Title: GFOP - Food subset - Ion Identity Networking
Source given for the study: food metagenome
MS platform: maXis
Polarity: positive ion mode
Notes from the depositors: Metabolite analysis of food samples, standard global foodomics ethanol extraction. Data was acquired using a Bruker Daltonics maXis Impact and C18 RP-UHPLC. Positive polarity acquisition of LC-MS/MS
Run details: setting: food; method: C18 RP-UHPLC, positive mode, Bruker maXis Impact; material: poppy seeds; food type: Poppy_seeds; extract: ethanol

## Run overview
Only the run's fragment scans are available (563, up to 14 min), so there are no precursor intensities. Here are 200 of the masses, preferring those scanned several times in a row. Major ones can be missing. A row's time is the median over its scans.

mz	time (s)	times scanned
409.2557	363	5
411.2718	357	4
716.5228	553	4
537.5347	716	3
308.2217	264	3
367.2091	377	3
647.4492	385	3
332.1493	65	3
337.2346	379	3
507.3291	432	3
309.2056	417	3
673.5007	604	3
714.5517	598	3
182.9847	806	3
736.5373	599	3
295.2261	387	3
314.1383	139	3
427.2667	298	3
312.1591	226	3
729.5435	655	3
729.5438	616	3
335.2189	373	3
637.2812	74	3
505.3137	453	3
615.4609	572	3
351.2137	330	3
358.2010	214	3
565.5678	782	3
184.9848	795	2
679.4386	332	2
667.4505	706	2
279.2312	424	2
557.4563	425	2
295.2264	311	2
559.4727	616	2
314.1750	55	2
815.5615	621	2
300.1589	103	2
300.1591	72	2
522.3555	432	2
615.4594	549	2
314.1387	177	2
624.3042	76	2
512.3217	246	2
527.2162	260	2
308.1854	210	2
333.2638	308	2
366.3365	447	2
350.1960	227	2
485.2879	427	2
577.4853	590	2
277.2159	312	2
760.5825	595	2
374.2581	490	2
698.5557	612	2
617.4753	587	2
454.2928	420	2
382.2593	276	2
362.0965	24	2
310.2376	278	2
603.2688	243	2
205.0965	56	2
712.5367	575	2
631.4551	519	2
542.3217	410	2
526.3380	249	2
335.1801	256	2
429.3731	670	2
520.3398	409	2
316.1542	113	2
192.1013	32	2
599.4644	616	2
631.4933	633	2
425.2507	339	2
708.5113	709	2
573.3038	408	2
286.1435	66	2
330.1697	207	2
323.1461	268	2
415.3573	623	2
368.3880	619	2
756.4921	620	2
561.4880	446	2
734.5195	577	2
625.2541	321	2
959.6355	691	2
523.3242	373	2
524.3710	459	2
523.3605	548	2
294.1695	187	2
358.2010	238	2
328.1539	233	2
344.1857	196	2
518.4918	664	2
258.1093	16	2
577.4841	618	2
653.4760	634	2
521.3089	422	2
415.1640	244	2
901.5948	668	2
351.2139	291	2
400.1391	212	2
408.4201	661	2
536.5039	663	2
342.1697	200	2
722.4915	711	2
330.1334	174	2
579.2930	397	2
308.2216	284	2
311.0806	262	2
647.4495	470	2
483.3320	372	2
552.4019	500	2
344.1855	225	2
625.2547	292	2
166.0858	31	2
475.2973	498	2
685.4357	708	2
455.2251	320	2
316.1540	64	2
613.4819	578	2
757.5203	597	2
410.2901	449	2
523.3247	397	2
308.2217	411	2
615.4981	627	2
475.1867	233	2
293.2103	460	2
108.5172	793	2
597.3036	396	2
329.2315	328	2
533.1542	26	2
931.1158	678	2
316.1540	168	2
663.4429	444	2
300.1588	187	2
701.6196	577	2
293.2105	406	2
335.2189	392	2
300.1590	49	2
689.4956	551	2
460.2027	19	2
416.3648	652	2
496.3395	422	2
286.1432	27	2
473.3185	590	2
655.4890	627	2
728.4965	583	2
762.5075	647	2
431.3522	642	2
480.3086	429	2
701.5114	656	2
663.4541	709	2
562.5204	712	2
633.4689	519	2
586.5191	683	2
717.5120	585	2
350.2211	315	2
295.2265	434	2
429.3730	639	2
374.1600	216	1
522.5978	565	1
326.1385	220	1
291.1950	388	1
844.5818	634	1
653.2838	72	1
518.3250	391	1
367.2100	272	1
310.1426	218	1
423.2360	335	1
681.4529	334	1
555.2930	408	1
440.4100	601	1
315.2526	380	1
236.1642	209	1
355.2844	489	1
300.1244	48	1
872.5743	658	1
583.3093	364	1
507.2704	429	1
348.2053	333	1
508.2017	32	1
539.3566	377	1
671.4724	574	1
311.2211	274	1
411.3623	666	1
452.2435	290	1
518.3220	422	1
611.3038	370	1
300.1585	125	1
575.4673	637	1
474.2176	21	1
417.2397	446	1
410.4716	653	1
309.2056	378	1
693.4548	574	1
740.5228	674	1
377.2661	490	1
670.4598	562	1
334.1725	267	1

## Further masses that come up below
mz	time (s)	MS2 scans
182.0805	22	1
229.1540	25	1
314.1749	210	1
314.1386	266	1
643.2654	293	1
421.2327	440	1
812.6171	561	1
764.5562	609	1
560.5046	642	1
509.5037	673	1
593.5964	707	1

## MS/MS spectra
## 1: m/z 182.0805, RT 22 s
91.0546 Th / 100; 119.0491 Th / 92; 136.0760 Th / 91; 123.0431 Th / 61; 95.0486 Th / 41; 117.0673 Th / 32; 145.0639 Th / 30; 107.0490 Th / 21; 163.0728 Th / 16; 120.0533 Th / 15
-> C9H11NO3, [M+H]+: Tyrosine or an isomer (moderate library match). NC(Cc1ccc(O)cc1)C(=O)O. Belongs to Carboxylic acids and derivatives.
Annotated peaks: 136.0760 = C8H10NO+ (CH2O2 lost); 123.0431 = C7H7O2+ (C2H5NO lost); 119.0491 = C8H7O+ (CH5NO2 lost); 107.0490 = C7H7O+ (C2H5NO2 lost); 95.0486 = C6H7O+ (C3H5NO2 lost); 91.0546 = C7H7+ (C2H5NO3 lost)

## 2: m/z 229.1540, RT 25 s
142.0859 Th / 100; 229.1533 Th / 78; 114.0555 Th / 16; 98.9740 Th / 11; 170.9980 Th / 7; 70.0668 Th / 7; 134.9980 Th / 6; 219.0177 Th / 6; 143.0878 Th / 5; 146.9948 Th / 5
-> [M]+ of C11H21N2O3; best candidate, uncertain: Tmap, CC(C(=O)N1CCCC1C(=O)[O-])[N+](C)(C)C. This scan alone may not settle the call. Confidence 0.63.
Annotated peaks: 229.1533 = precursor; 142.0859 = C7H12NO2+ (C4H9NO lost); 114.0555 = C5H8NO2+ (C6H13NO lost)
Candidates for C11H20N2O3 [M]+, with the chance of each: Tmap, CC(C(=O)N1CCCC1C(=O)[O-])[N+](C)(C)C 0.63; none of these 0.37

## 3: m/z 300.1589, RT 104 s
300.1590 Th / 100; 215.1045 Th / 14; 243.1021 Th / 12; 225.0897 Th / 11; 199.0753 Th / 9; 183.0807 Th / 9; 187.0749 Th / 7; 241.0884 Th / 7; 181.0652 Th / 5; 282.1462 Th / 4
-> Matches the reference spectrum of Codeine. Formula C18H21NO3, ion [M+H]+, structure COc1ccc2c3c1OC1C(O)C=CC4C(C2)N(C)CCC341. Isomers are not excluded. Belongs to Alkaloids and derivatives / Morphinans.
Annotated peaks: 300.1590 = precursor; 243.1021 = C15H15O3+ (C3H7N lost); 225.0897 = C15H13O2+ (C3H9NO lost); 199.0753 = C13H11O2+ (C5H11NO lost); 187.0749 = C12H11O2+ (C6H11NO lost); 183.0807 = C13H11O+ (C5H11NO2 lost); 181.0652 = C13H9O+ (C5H13NO2 lost)

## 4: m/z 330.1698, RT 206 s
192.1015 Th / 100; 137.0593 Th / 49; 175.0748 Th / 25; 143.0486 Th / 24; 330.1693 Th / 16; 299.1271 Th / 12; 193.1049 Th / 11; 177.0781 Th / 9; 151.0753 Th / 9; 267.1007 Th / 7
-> [M+H]+ of Reticuline (C19H23NO4); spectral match. c1cc(OC)c(O)cc1CC1c2cc(O)c(OC)cc2CCN1C. Belongs to Organoheterocyclic compounds > Isoquinolines and derivatives.
Annotated peaks: 330.1693 = precursor; 299.1271 = C18H19O4+ (CH5N lost); 267.1007 = C17H15O3+; 192.1015 = C11H14NO2+ (C8H10O2 lost); 175.0748 = C11H11O2+ (C8H13NO2 lost); 151.0753 = C9H11O2+ (C10H13NO2 lost); 143.0486 = C10H7O+ (C9H17NO3 lost); 137.0593 = C8H9O2+ (C11H15NO2 lost)

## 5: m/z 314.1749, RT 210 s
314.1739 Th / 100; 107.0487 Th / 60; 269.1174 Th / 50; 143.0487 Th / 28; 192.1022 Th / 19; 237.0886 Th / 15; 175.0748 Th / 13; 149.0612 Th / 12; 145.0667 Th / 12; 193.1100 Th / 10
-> Tentatively Lotusine, COc1cc2c(cc1O)CC[N+](C)(C)C2Cc1ccc(O)cc1 or a related isomer (C19H24NO3, [M]+). Confidence 0.57. Class: Isoquinolines and derivatives.
Annotated peaks: 314.1739 = precursor; 269.1174 = C17H17O3+ (C2H7N lost); 193.1100 = C11H15NO2+•; 192.1022 = C11H14NO2+ (C8H10O lost); 175.0748 = C11H11O2+ (C8H13NO lost); 143.0487 = C10H7O+ (C9H17NO2 lost); 107.0487 = C7H7O+
Candidates for C19H24NO3 [M]+, with the chance of each: Lotusine, COc1cc2c(cc1O)CC[N+](C)(C)C2Cc1ccc(O)cc1 0.07; Oblongine, COc1ccc2c(c1O)C(Cc1ccc(O)cc1)[N+](C)(C)CC2 0.04; none of these 0.89

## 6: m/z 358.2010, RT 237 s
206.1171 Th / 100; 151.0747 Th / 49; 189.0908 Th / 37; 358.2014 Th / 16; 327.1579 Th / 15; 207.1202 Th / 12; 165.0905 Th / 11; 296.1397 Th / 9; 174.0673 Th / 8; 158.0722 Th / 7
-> Neutral formula C21H27NO4 ([M+H]+); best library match Laudanosine, SMILES COc1ccc(CC2c3cc(OC)c(OC)cc3CCN2C)cc1OC. Compound class: Organoheterocyclic compounds / Isoquinolines and derivatives.
Annotated peaks: 358.2014 = precursor; 327.1579 = C20H23O4+ (CH5N lost); 206.1171 = C12H16NO2+ (C9H12O2 lost); 189.0908 = C12H13O2+ (C9H15NO2 lost); 165.0905 = C10H13O2+ (C11H15NO2 lost); 151.0747 = C9H11O2+

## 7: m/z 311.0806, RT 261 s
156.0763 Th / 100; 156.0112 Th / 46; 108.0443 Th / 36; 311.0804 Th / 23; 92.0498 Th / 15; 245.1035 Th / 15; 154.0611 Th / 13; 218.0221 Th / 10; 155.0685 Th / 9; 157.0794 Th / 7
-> [M+H]+ of C12H14N4O4S, probably Sulfadimethoxine, COc1cc(NS(=O)(=O)c2ccc(N)cc2)nc(OC)n1. Confidence 0.79. Class: Benzene and substituted derivatives.
Annotated peaks: 311.0804 = precursor; 245.1035 = C12H13N4O2+ (H2O2S lost); 218.0221 = C6H8N3O4S+ (C6H7N lost); 156.0763 = C6H10N3O2+ (C6H5NO2S lost); 156.0112 = C6H6NO2S+ (C6H9N3O2 lost); 154.0611 = C6H8N3O2+ (C6H7NO2S lost); 108.0443 = C6H6NO+; 92.0498 = C6H6N+
Candidates for C12H14N4O4S [M+H]+, with the chance of each: Sulfadimethoxine, COc1cc(NS(=O)(=O)c2ccc(N)cc2)nc(OC)n1 0.79; sulphamoprine, COc1cc(OC)nc(NS(=O)(=O)c2ccc(N)cc2)n1 0.09; Sulfadoxine, COc1ncnc(NS(=O)(=O)c2ccc(N)cc2)c1OC 0.05; none of these 0.07

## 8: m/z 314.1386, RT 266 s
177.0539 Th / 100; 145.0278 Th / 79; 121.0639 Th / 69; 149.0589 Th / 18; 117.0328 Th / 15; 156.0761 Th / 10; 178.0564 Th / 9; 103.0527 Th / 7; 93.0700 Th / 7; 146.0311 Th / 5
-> [M+H]+, C18H19NO4, c1(C=CC(=O)NCCc2ccc(O)cc2)ccc(O)c(OC)c1, feruloyltyramine [level 2] Stereochemistry is not determined. Class: Benzenoids / Phenols.
Annotated peaks: 177.0539 = C10H9O3+ feruloyl acylium; 149.0589 = C9H9O2+ (C9H11NO2 lost); 145.0278 = C9H5O2+ (C9H15NO2 lost); 121.0639 = C8H9O+ (C10H11NO3 lost); 117.0328 = C8H5O+ (C10H15NO3 lost); 93.0700 = C7H9+

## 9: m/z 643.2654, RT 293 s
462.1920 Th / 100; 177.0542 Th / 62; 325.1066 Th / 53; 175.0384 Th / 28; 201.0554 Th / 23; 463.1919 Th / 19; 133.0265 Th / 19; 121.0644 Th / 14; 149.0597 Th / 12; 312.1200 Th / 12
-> [M+H]+ of C36H38N2O9; best candidate, uncertain: Cannabisin E, COc1cc(C(O)C(Oc2ccc(C=CC(=O)NCCc3ccc(O)cc3)cc2OC)C(=O)NCCc2ccc(O)cc2)ccc1O. Confidence 0.59.
Annotated peaks: 325.1066 = C19H17O5+; 312.1200 = C15H20O7+•; 177.0542 = C10H9O3+; 175.0384 = C10H7O3+; 149.0597 = C9H9O2+; 121.0644 = C8H9O+
Candidates for C36H38N2O9 [M+H]+, with the chance of each: Cannabisin E, COc1cc(C(O)C(Oc2ccc(C=CC(=O)NCCc3ccc(O)cc3)cc2OC)C(=O)NCCc2ccc(O)cc2)ccc1O 0.59; COc1cc(C=CC(=O)NCCc2ccc(O)cc2)cc(OC(C(=O)NCCc2ccc(O)cc2)C(O)c2ccc(O)c(OC)c2)c1 0.11; none of these 0.30

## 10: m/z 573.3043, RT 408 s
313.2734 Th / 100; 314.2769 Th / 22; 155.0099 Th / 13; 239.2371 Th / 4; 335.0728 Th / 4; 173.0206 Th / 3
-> Probably LPI 16:0, C25H49O12P, as [M+H]+. Confidence 0.90.
Annotated peaks: 313.2734 = C19H37O3+; 155.0099 = C3H8O5P+

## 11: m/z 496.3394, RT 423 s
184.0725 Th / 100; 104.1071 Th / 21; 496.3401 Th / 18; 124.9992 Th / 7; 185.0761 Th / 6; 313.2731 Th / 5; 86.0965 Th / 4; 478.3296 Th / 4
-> LPC 16:0, C24H50NO7P, [M+H]+; lysophosphatidylcholine by its class-specific fragments.
Annotated peaks: 496.3401 = precursor; 313.2731 = C19H37O3+ (C5H14NO4P lost); 184.0725 = C5H15NO4P+; 124.9992 = C2H6O4P+; 104.1071 = C5H14NO+; 86.0965 = C5H12N+

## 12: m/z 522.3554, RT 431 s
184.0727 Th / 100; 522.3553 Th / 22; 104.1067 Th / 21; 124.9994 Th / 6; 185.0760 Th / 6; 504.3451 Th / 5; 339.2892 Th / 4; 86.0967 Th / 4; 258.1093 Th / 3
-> lysophosphatidylcholine; LPC 18:1; C26H52NO7P; [M+H]+.
Annotated peaks: 522.3553 = precursor; 504.3451 = C26H51NO6P+ (H2O lost); 339.2892 = C21H39O3+ (C5H14NO4P lost); 184.0727 = C5H15NO4P+; 124.9994 = C2H6O4P+; 104.1067 = C5H14NO+

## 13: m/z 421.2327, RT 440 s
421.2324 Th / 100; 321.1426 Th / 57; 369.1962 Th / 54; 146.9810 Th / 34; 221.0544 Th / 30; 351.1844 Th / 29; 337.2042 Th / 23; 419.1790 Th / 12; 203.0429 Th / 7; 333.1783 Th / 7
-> [M+Na]+ of C18H39O7P; best candidate, uncertain: Tri(butoxyethyl)phosphate, CCCCOCCOP(=O)(OCCOCCCC)OCCOCCCC. Confidence 0.60. Class: Organic phosphoric acids and derivatives.
Annotated peaks: 421.2324 = precursor; 333.1783 = C14H31NaO5P+ (C4H8O2 lost); 321.1426 = C12H27NaO6P+ (C6H12O lost); 221.0544 = C6H15NaO5P+; 203.0429 = C6H13NaO4P+; 146.9810 = C2H5NaO4P+
Candidates for C18H39O7P [M+Na]+, with the chance of each: Tri(butoxyethyl)phosphate, CCCCOCCOP(=O)(OCCOCCCC)OCCOCCCC 0.64; tris[2-(2-methylpropoxy)ethyl] phosphate, CC(C)COCCOP(=O)(OCCOCC(C)C)OCCOCC(C)C 0.11; tris[2-[(2-methylpropan-2-yl)oxy]ethyl] phosphate, CC(C)(C)OCCOP(=O)(OCCOC(C)(C)C)OCCOC(C)(C)C 0.04; none of these 0.21

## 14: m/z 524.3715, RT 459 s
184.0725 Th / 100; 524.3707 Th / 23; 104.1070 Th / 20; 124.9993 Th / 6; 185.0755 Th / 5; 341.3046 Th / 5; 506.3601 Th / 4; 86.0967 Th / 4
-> Fragments are those of a lysophosphatidylcholine. Mass fits LPC 18:0, C26H54NO7P, as [M+H]+. The spectrum gives chain length, not branching or attachment site.
Annotated peaks: 524.3707 = precursor; 506.3601 = C26H53NO6P+ (H2O lost); 341.3046 = C21H41O3+ (C5H14NO4P lost); 184.0725 = C5H15NO4P+; 124.9993 = C2H6O4P+; 104.1070 = C5H14NO+

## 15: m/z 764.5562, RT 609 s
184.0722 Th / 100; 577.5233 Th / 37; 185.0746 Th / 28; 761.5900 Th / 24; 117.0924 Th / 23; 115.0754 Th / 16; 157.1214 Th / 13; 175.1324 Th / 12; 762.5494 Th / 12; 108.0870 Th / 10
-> [M+H]+ of PC O-36:6, C44H78NO7P (rule-based lipid annotation).
Annotated peaks: 577.5233 = C40H67NO+•; 184.0722 = C5H15NO4P+; 175.1324 = C9H19O3+; 157.1214 = C9H17O2+; 115.0754 = C6H11O2+

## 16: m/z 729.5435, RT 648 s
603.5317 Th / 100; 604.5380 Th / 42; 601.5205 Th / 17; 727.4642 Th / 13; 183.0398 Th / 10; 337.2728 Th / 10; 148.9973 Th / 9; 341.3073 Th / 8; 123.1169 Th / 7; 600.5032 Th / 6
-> Tentatively CCCCCC=CCC=CCCCCCCCC(=O)OC(COC(=O)CCCCCCCCCCCCCCCCC)COP(=O)(O)OCC or a related isomer (C41H77O8P, [M+H]+). Confidence 0.64. Class: Glycerophospholipids.
Annotated peaks: 603.5317 = C39H71O4+ (C2H7O4P lost); 601.5205 = C39H69O4+; 337.2728 = C21H37O3+; 123.1169 = C9H15+

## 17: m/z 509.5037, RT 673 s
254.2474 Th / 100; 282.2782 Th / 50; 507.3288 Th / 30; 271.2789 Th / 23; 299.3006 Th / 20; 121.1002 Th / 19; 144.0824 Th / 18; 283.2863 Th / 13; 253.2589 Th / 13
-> Tentatively N-[2-(tetradecanoylamino)ethyl]hexadecanamide, CCCCCCCCCCCCCCCC(=O)NCCNC(=O)CCCCCCCCCCCCC or a related isomer (C32H64N2O2, [M+H]+). Confidence 0.65.
Annotated peaks: 282.2782 = C18H36NO+; 254.2474 = C16H32NO+; 121.1002 = C9H13+

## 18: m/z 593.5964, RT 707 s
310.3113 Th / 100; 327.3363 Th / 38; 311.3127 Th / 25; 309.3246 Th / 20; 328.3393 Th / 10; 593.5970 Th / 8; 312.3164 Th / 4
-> Likely CCCCCCCCCCCCCCCCCC(=O)NCCNC(=O)CCCCCCCCCCCCCCCCC or a close isomer (C38H76N2O2, [M+H]+). Confidence 0.75. Class: Fatty Acyls.
Annotated peaks: 593.5970 = precursor; 327.3363 = C20H43N2O+; 310.3113 = C20H40NO+; 309.3246 = C20H41N2+

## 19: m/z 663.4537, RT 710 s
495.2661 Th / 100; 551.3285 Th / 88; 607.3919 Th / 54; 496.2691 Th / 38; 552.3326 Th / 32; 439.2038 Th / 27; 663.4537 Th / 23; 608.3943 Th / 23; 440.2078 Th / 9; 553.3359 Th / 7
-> [M+H]+, C42H63O4P, CC(C)(C)c1ccc(OP(=O)(Oc2ccc(C(C)(C)C)cc2C(C)(C)C)Oc2ccc(C(C)(C)C)cc2C(C)(C)C)c(C(C)(C)C)c1, Tris(2,4-di-tert-butylphenyl)phosphate [level 2]. Belongs to Organic phosphoric acids and derivatives.
Annotated peaks: 663.4537 = precursor; 607.3919 = C38H56O4P+ (C4H8 lost); 551.3285 = C34H48O4P+ (C8H16 lost); 495.2661 = C30H40O4P+ (C12H24 lost); 439.2038 = C26H32O4P+

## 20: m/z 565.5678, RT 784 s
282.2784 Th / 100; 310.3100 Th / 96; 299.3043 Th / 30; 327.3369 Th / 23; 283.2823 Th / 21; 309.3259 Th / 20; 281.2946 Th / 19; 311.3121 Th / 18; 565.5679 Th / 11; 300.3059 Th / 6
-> Likely N-[2-(hexadecanoylamino)ethyl]octadecanamide, CCCCCCCCCCCCCCCCCC(=O)NCCNC(=O)CCCCCCCCCCCCCCC or a close isomer (C36H72N2O2, [M+H]+). Confidence 0.73. Class: Fatty Acyls.
Annotated peaks: 565.5679 = precursor; 327.3369 = C20H43N2O+; 310.3100 = C20H40NO+; 309.3259 = C20H41N2+; 299.3043 = C18H39N2O+; 282.2784 = C18H36NO+; 281.2946 = C18H37N2+

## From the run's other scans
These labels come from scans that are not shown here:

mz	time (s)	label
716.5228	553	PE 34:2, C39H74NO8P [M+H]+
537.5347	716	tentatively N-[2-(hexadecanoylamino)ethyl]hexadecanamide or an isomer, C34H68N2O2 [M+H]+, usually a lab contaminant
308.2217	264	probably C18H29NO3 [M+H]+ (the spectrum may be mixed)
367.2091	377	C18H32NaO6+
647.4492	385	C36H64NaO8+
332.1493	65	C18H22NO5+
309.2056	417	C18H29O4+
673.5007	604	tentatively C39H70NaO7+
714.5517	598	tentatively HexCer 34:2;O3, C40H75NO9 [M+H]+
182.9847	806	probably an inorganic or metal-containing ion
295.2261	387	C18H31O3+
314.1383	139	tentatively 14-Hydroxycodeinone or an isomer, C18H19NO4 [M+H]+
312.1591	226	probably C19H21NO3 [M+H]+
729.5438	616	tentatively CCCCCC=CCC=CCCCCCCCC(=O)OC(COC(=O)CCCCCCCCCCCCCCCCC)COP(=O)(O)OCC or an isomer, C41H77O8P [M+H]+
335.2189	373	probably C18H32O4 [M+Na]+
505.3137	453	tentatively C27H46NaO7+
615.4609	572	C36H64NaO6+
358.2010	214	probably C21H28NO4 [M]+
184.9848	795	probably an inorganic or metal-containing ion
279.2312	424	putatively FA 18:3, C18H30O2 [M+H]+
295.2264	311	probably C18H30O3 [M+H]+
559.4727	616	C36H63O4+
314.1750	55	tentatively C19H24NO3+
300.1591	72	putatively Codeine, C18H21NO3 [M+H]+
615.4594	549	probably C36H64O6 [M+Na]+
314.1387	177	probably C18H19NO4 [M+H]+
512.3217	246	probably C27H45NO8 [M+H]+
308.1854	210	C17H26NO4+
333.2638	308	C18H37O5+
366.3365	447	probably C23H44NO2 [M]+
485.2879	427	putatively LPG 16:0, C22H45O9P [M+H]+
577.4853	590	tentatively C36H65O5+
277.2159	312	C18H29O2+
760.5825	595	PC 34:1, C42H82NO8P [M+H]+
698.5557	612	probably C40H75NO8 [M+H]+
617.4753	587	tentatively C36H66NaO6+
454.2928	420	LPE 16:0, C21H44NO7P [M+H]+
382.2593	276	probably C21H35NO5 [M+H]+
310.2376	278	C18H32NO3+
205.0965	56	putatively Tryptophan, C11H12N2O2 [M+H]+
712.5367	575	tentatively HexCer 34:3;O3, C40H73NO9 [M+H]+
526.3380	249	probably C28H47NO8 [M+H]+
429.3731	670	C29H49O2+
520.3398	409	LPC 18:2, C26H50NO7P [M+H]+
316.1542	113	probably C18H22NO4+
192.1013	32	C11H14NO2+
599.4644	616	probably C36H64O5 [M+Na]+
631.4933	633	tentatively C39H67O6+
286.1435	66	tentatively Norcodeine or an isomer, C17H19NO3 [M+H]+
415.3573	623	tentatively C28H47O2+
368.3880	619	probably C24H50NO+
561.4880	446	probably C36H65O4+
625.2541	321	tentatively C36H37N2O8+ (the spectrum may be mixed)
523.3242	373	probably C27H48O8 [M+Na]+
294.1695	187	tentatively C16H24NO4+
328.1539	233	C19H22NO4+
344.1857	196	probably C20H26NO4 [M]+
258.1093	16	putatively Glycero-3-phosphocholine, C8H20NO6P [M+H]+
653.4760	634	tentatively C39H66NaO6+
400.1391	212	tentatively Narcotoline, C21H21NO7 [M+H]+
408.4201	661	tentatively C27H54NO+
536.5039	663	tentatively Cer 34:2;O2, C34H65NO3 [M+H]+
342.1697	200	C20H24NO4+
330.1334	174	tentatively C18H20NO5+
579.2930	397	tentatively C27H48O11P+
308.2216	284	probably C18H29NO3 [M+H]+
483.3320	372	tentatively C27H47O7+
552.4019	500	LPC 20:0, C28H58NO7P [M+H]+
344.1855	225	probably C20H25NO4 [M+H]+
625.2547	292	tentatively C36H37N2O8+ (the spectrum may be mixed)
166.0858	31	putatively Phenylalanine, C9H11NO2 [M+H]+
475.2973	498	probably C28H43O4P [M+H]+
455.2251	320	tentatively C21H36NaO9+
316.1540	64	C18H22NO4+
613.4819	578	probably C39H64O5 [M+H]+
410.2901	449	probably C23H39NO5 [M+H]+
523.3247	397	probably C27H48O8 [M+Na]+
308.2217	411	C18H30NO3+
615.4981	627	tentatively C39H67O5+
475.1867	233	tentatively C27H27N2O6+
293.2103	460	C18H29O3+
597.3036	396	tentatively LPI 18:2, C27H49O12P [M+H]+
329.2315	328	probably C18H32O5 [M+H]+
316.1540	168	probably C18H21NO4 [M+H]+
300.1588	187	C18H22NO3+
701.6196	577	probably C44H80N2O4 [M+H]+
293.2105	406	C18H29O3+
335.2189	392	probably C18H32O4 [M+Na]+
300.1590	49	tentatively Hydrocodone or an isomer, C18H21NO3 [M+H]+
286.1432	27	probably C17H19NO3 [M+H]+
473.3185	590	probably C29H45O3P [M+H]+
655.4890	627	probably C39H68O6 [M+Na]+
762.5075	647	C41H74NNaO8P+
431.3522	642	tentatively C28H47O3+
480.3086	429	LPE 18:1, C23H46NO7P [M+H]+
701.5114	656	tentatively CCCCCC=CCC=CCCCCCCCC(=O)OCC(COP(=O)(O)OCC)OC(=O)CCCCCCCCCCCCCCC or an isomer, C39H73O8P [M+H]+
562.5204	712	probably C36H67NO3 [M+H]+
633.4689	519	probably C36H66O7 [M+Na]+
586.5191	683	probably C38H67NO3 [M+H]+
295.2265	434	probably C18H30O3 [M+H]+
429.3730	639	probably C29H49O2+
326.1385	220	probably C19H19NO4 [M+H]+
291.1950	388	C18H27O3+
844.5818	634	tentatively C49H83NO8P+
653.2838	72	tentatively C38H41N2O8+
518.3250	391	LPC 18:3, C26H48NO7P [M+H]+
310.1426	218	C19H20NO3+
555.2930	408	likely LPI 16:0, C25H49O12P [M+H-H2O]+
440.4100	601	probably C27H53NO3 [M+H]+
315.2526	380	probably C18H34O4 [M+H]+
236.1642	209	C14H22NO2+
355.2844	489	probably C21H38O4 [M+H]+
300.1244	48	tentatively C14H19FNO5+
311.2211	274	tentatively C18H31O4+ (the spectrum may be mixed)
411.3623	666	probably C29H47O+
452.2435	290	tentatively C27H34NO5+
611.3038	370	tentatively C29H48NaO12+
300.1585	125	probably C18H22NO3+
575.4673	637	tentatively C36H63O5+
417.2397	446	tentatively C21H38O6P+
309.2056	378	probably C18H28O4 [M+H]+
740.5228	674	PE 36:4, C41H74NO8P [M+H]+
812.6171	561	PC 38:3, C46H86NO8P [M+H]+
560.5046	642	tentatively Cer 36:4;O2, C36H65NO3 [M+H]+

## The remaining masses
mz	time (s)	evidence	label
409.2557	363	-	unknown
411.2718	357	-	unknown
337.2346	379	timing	probably [M+Na]+ of the molecule that gives 315.2526 (C18H34O4)
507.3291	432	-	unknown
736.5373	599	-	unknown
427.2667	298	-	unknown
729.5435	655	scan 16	tentatively CCCCCC=CCC=CCCCCCCCC(=O)OC(COC(=O)CCCCCCCCCCCCCCCCC)COP(=O)(O)OCC or an isomer, C41H77O8P [M+H]+
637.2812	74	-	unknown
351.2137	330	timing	probably [M+Na]+ of the molecule that gives 329.2315 (C18H32O5)
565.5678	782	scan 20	likely N-[2-(hexadecanoylamino)ethyl]octadecanamide or an isomer, C36H72N2O2 [M+H]+, usually a lab contaminant
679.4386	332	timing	probably [2M+Na]+ of the molecule that gives 329.2315 (C18H32O5)
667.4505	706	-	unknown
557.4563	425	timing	probably [2M+H]+ of the molecule that gives 279.2312 (putatively FA 18:3)
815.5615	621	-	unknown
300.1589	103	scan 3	putatively Codeine, C18H21NO3 [M+H]+
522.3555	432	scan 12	LPC 18:1, C26H52NO7P [M+H]+
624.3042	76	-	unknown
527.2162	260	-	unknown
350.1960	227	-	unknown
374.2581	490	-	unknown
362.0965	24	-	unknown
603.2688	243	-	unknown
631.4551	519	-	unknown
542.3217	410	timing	probably [M+Na]+ of the molecule that gives 520.3398 (LPC 18:2)
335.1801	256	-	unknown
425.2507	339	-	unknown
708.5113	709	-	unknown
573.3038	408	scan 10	likely LPI 16:0, C25H49O12P [M+H]+
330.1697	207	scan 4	putatively Reticuline, C19H23NO4 [M+H]+
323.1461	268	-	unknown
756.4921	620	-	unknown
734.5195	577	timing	probably [M+Na]+ of the molecule that gives 712.5367 (tentatively HexCer 34:3;O3)
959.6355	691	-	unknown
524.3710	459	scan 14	LPC 18:0, C26H54NO7P [M+H]+
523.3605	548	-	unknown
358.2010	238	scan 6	putatively Laudanosine, C21H27NO4 [M+H]+
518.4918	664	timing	probably [M+H-H2O]+ of the molecule that gives 536.5039 (tentatively Cer 34:2;O2)
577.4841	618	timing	probably [M+H]+ of the molecule that gives 599.4644 (C36H64O5)
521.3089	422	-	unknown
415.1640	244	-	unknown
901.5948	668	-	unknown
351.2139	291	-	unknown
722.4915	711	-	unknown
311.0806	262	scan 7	likely Sulfadimethoxine, C12H14N4O4S [M+H]+, often an added standard
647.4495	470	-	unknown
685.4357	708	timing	probably [M+Na]+ of the molecule that gives 663.4541 (putatively Tris(2,4-di-tert-butylphenyl)phosphate), usually a lab contaminant
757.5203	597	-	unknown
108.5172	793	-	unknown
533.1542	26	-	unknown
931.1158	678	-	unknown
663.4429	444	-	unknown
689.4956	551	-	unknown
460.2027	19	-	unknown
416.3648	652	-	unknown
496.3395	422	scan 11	LPC 16:0, C24H50NO7P [M+H]+
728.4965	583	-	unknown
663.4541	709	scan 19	putatively Tris(2,4-di-tert-butylphenyl)phosphate, C42H63O4P [M+H]+, usually a lab contaminant
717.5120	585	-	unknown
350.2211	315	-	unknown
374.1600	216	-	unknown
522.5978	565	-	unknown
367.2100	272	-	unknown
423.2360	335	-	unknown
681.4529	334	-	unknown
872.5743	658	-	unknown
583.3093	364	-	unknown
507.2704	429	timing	probably [M+Na]+ of the molecule that gives 485.2879 (putatively LPG 16:0)
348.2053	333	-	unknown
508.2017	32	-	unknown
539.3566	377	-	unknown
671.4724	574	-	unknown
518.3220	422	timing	probably [M+Na]+ of the molecule that gives 496.3395 (LPC 16:0)
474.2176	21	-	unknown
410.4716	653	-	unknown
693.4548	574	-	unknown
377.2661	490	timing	probably [M+Na]+ of the molecule that gives 355.2844 (C21H38O4)
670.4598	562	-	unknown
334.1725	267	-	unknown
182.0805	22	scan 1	tentatively Tyrosine or an isomer, C9H11NO3 [M+H]+
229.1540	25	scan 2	tentatively Tmap, C11H21N2O3 [M]+
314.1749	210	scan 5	tentatively Lotusine or an isomer, C19H24NO3 [M]+
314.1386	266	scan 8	putatively feruloyltyramine, C18H19NO4 [M+H]+
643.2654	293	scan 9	tentatively Cannabisin E, C36H38N2O9 [M+H]+
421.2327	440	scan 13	tentatively Tri(butoxyethyl)phosphate, C18H39O7P [M+Na]+, usually a lab contaminant
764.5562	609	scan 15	PC O-36:6, C44H78NO7P [M+H]+
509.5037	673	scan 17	tentatively N-[2-(tetradecanoylamino)ethyl]hexadecanamide or an isomer, C32H64N2O2 [M+H]+, usually a lab contaminant
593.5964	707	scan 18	likely CCCCCCCCCCCCCCCCCC(=O)NCCNC(=O)CCCCCCCCCCCCCCCCC or an isomer, C38H76N2O2 [M+H]+, usually a lab contaminant

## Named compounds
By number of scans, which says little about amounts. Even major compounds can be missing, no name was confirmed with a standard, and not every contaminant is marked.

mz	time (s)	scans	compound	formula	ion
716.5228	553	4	PE 34:2	C39H74NO8P	[M+H]+
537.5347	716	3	tentatively N-[2-(hexadecanoylamino)ethyl]hexadecanamide or an isomer, usually a lab contaminant	C34H68N2O2	[M+H]+
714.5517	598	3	tentatively HexCer 34:2;O3	C40H75NO9	[M+H]+
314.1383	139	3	tentatively 14-Hydroxycodeinone or an isomer	C18H19NO4	[M+H]+
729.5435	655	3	tentatively CCCCCC=CCC=CCCCCCCCC(=O)OC(COC(=O)CCCCCCCCCCCCCCCCC)COP(=O)(O)OCC or an isomer	C41H77O8P	[M+H]+
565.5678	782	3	likely N-[2-(hexadecanoylamino)ethyl]octadecanamide or an isomer, usually a lab contaminant	C36H72N2O2	[M+H]+
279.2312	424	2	putatively FA 18:3	C18H30O2	[M+H]+
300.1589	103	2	putatively Codeine	C18H21NO3	[M+H]+
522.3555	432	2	LPC 18:1	C26H52NO7P	[M+H]+
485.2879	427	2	putatively LPG 16:0	C22H45O9P	[M+H]+
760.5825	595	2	PC 34:1	C42H82NO8P	[M+H]+
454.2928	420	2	LPE 16:0	C21H44NO7P	[M+H]+
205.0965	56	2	putatively Tryptophan	C11H12N2O2	[M+H]+
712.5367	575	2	tentatively HexCer 34:3;O3	C40H73NO9	[M+H]+
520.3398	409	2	LPC 18:2	C26H50NO7P	[M+H]+
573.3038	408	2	likely LPI 16:0	C25H49O12P	[M+H]+
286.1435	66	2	tentatively Norcodeine or an isomer	C17H19NO3	[M+H]+
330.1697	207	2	putatively Reticuline	C19H23NO4	[M+H]+
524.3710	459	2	LPC 18:0	C26H54NO7P	[M+H]+
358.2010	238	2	putatively Laudanosine	C21H27NO4	[M+H]+
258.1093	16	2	putatively Glycero-3-phosphocholine	C8H20NO6P	[M+H]+
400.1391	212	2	tentatively Narcotoline	C21H21NO7	[M+H]+
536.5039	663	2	tentatively Cer 34:2;O2	C34H65NO3	[M+H]+
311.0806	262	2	likely Sulfadimethoxine, often an added standard	C12H14N4O4S	[M+H]+
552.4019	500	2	LPC 20:0	C28H58NO7P	[M+H]+
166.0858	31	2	putatively Phenylalanine	C9H11NO2	[M+H]+
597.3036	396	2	tentatively LPI 18:2	C27H49O12P	[M+H]+
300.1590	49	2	tentatively Hydrocodone or an isomer	C18H21NO3	[M+H]+
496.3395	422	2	LPC 16:0	C24H50NO7P	[M+H]+
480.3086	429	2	LPE 18:1	C23H46NO7P	[M+H]+
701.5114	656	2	tentatively CCCCCC=CCC=CCCCCCCCC(=O)OCC(COP(=O)(O)OCC)OC(=O)CCCCCCCCCCCCCCC or an isomer	C39H73O8P	[M+H]+
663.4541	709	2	putatively Tris(2,4-di-tert-butylphenyl)phosphate, usually a lab contaminant	C42H63O4P	[M+H]+
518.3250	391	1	LPC 18:3	C26H48NO7P	[M+H]+
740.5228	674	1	PE 36:4	C41H74NO8P	[M+H]+
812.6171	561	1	PC 38:3	C46H86NO8P	[M+H]+
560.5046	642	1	tentatively Cer 36:4;O2	C36H65NO3	[M+H]+
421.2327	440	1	tentatively Tri(butoxyethyl)phosphate, usually a lab contaminant	C18H39O7P	[M+Na]+
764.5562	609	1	PC O-36:6	C44H78NO7P	[M+H]+
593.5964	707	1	likely CCCCCCCCCCCCCCCCCC(=O)NCCNC(=O)CCCCCCCCCCCCCCCCC or an isomer, usually a lab contaminant	C38H76N2O2	[M+H]+
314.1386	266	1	putatively feruloyltyramine	C18H19NO4	[M+H]+
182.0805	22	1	tentatively Tyrosine or an isomer	C9H11NO3	[M+H]+
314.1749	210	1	tentatively Lotusine or an isomer	C19H24NO3	[M]+
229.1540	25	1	tentatively Tmap	C11H21N2O3	[M]+
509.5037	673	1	tentatively N-[2-(tetradecanoylamino)ethyl]hexadecanamide or an isomer, usually a lab contaminant	C32H64N2O2	[M+H]+
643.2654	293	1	tentatively Cannabisin E	C36H38N2O9	[M+H]+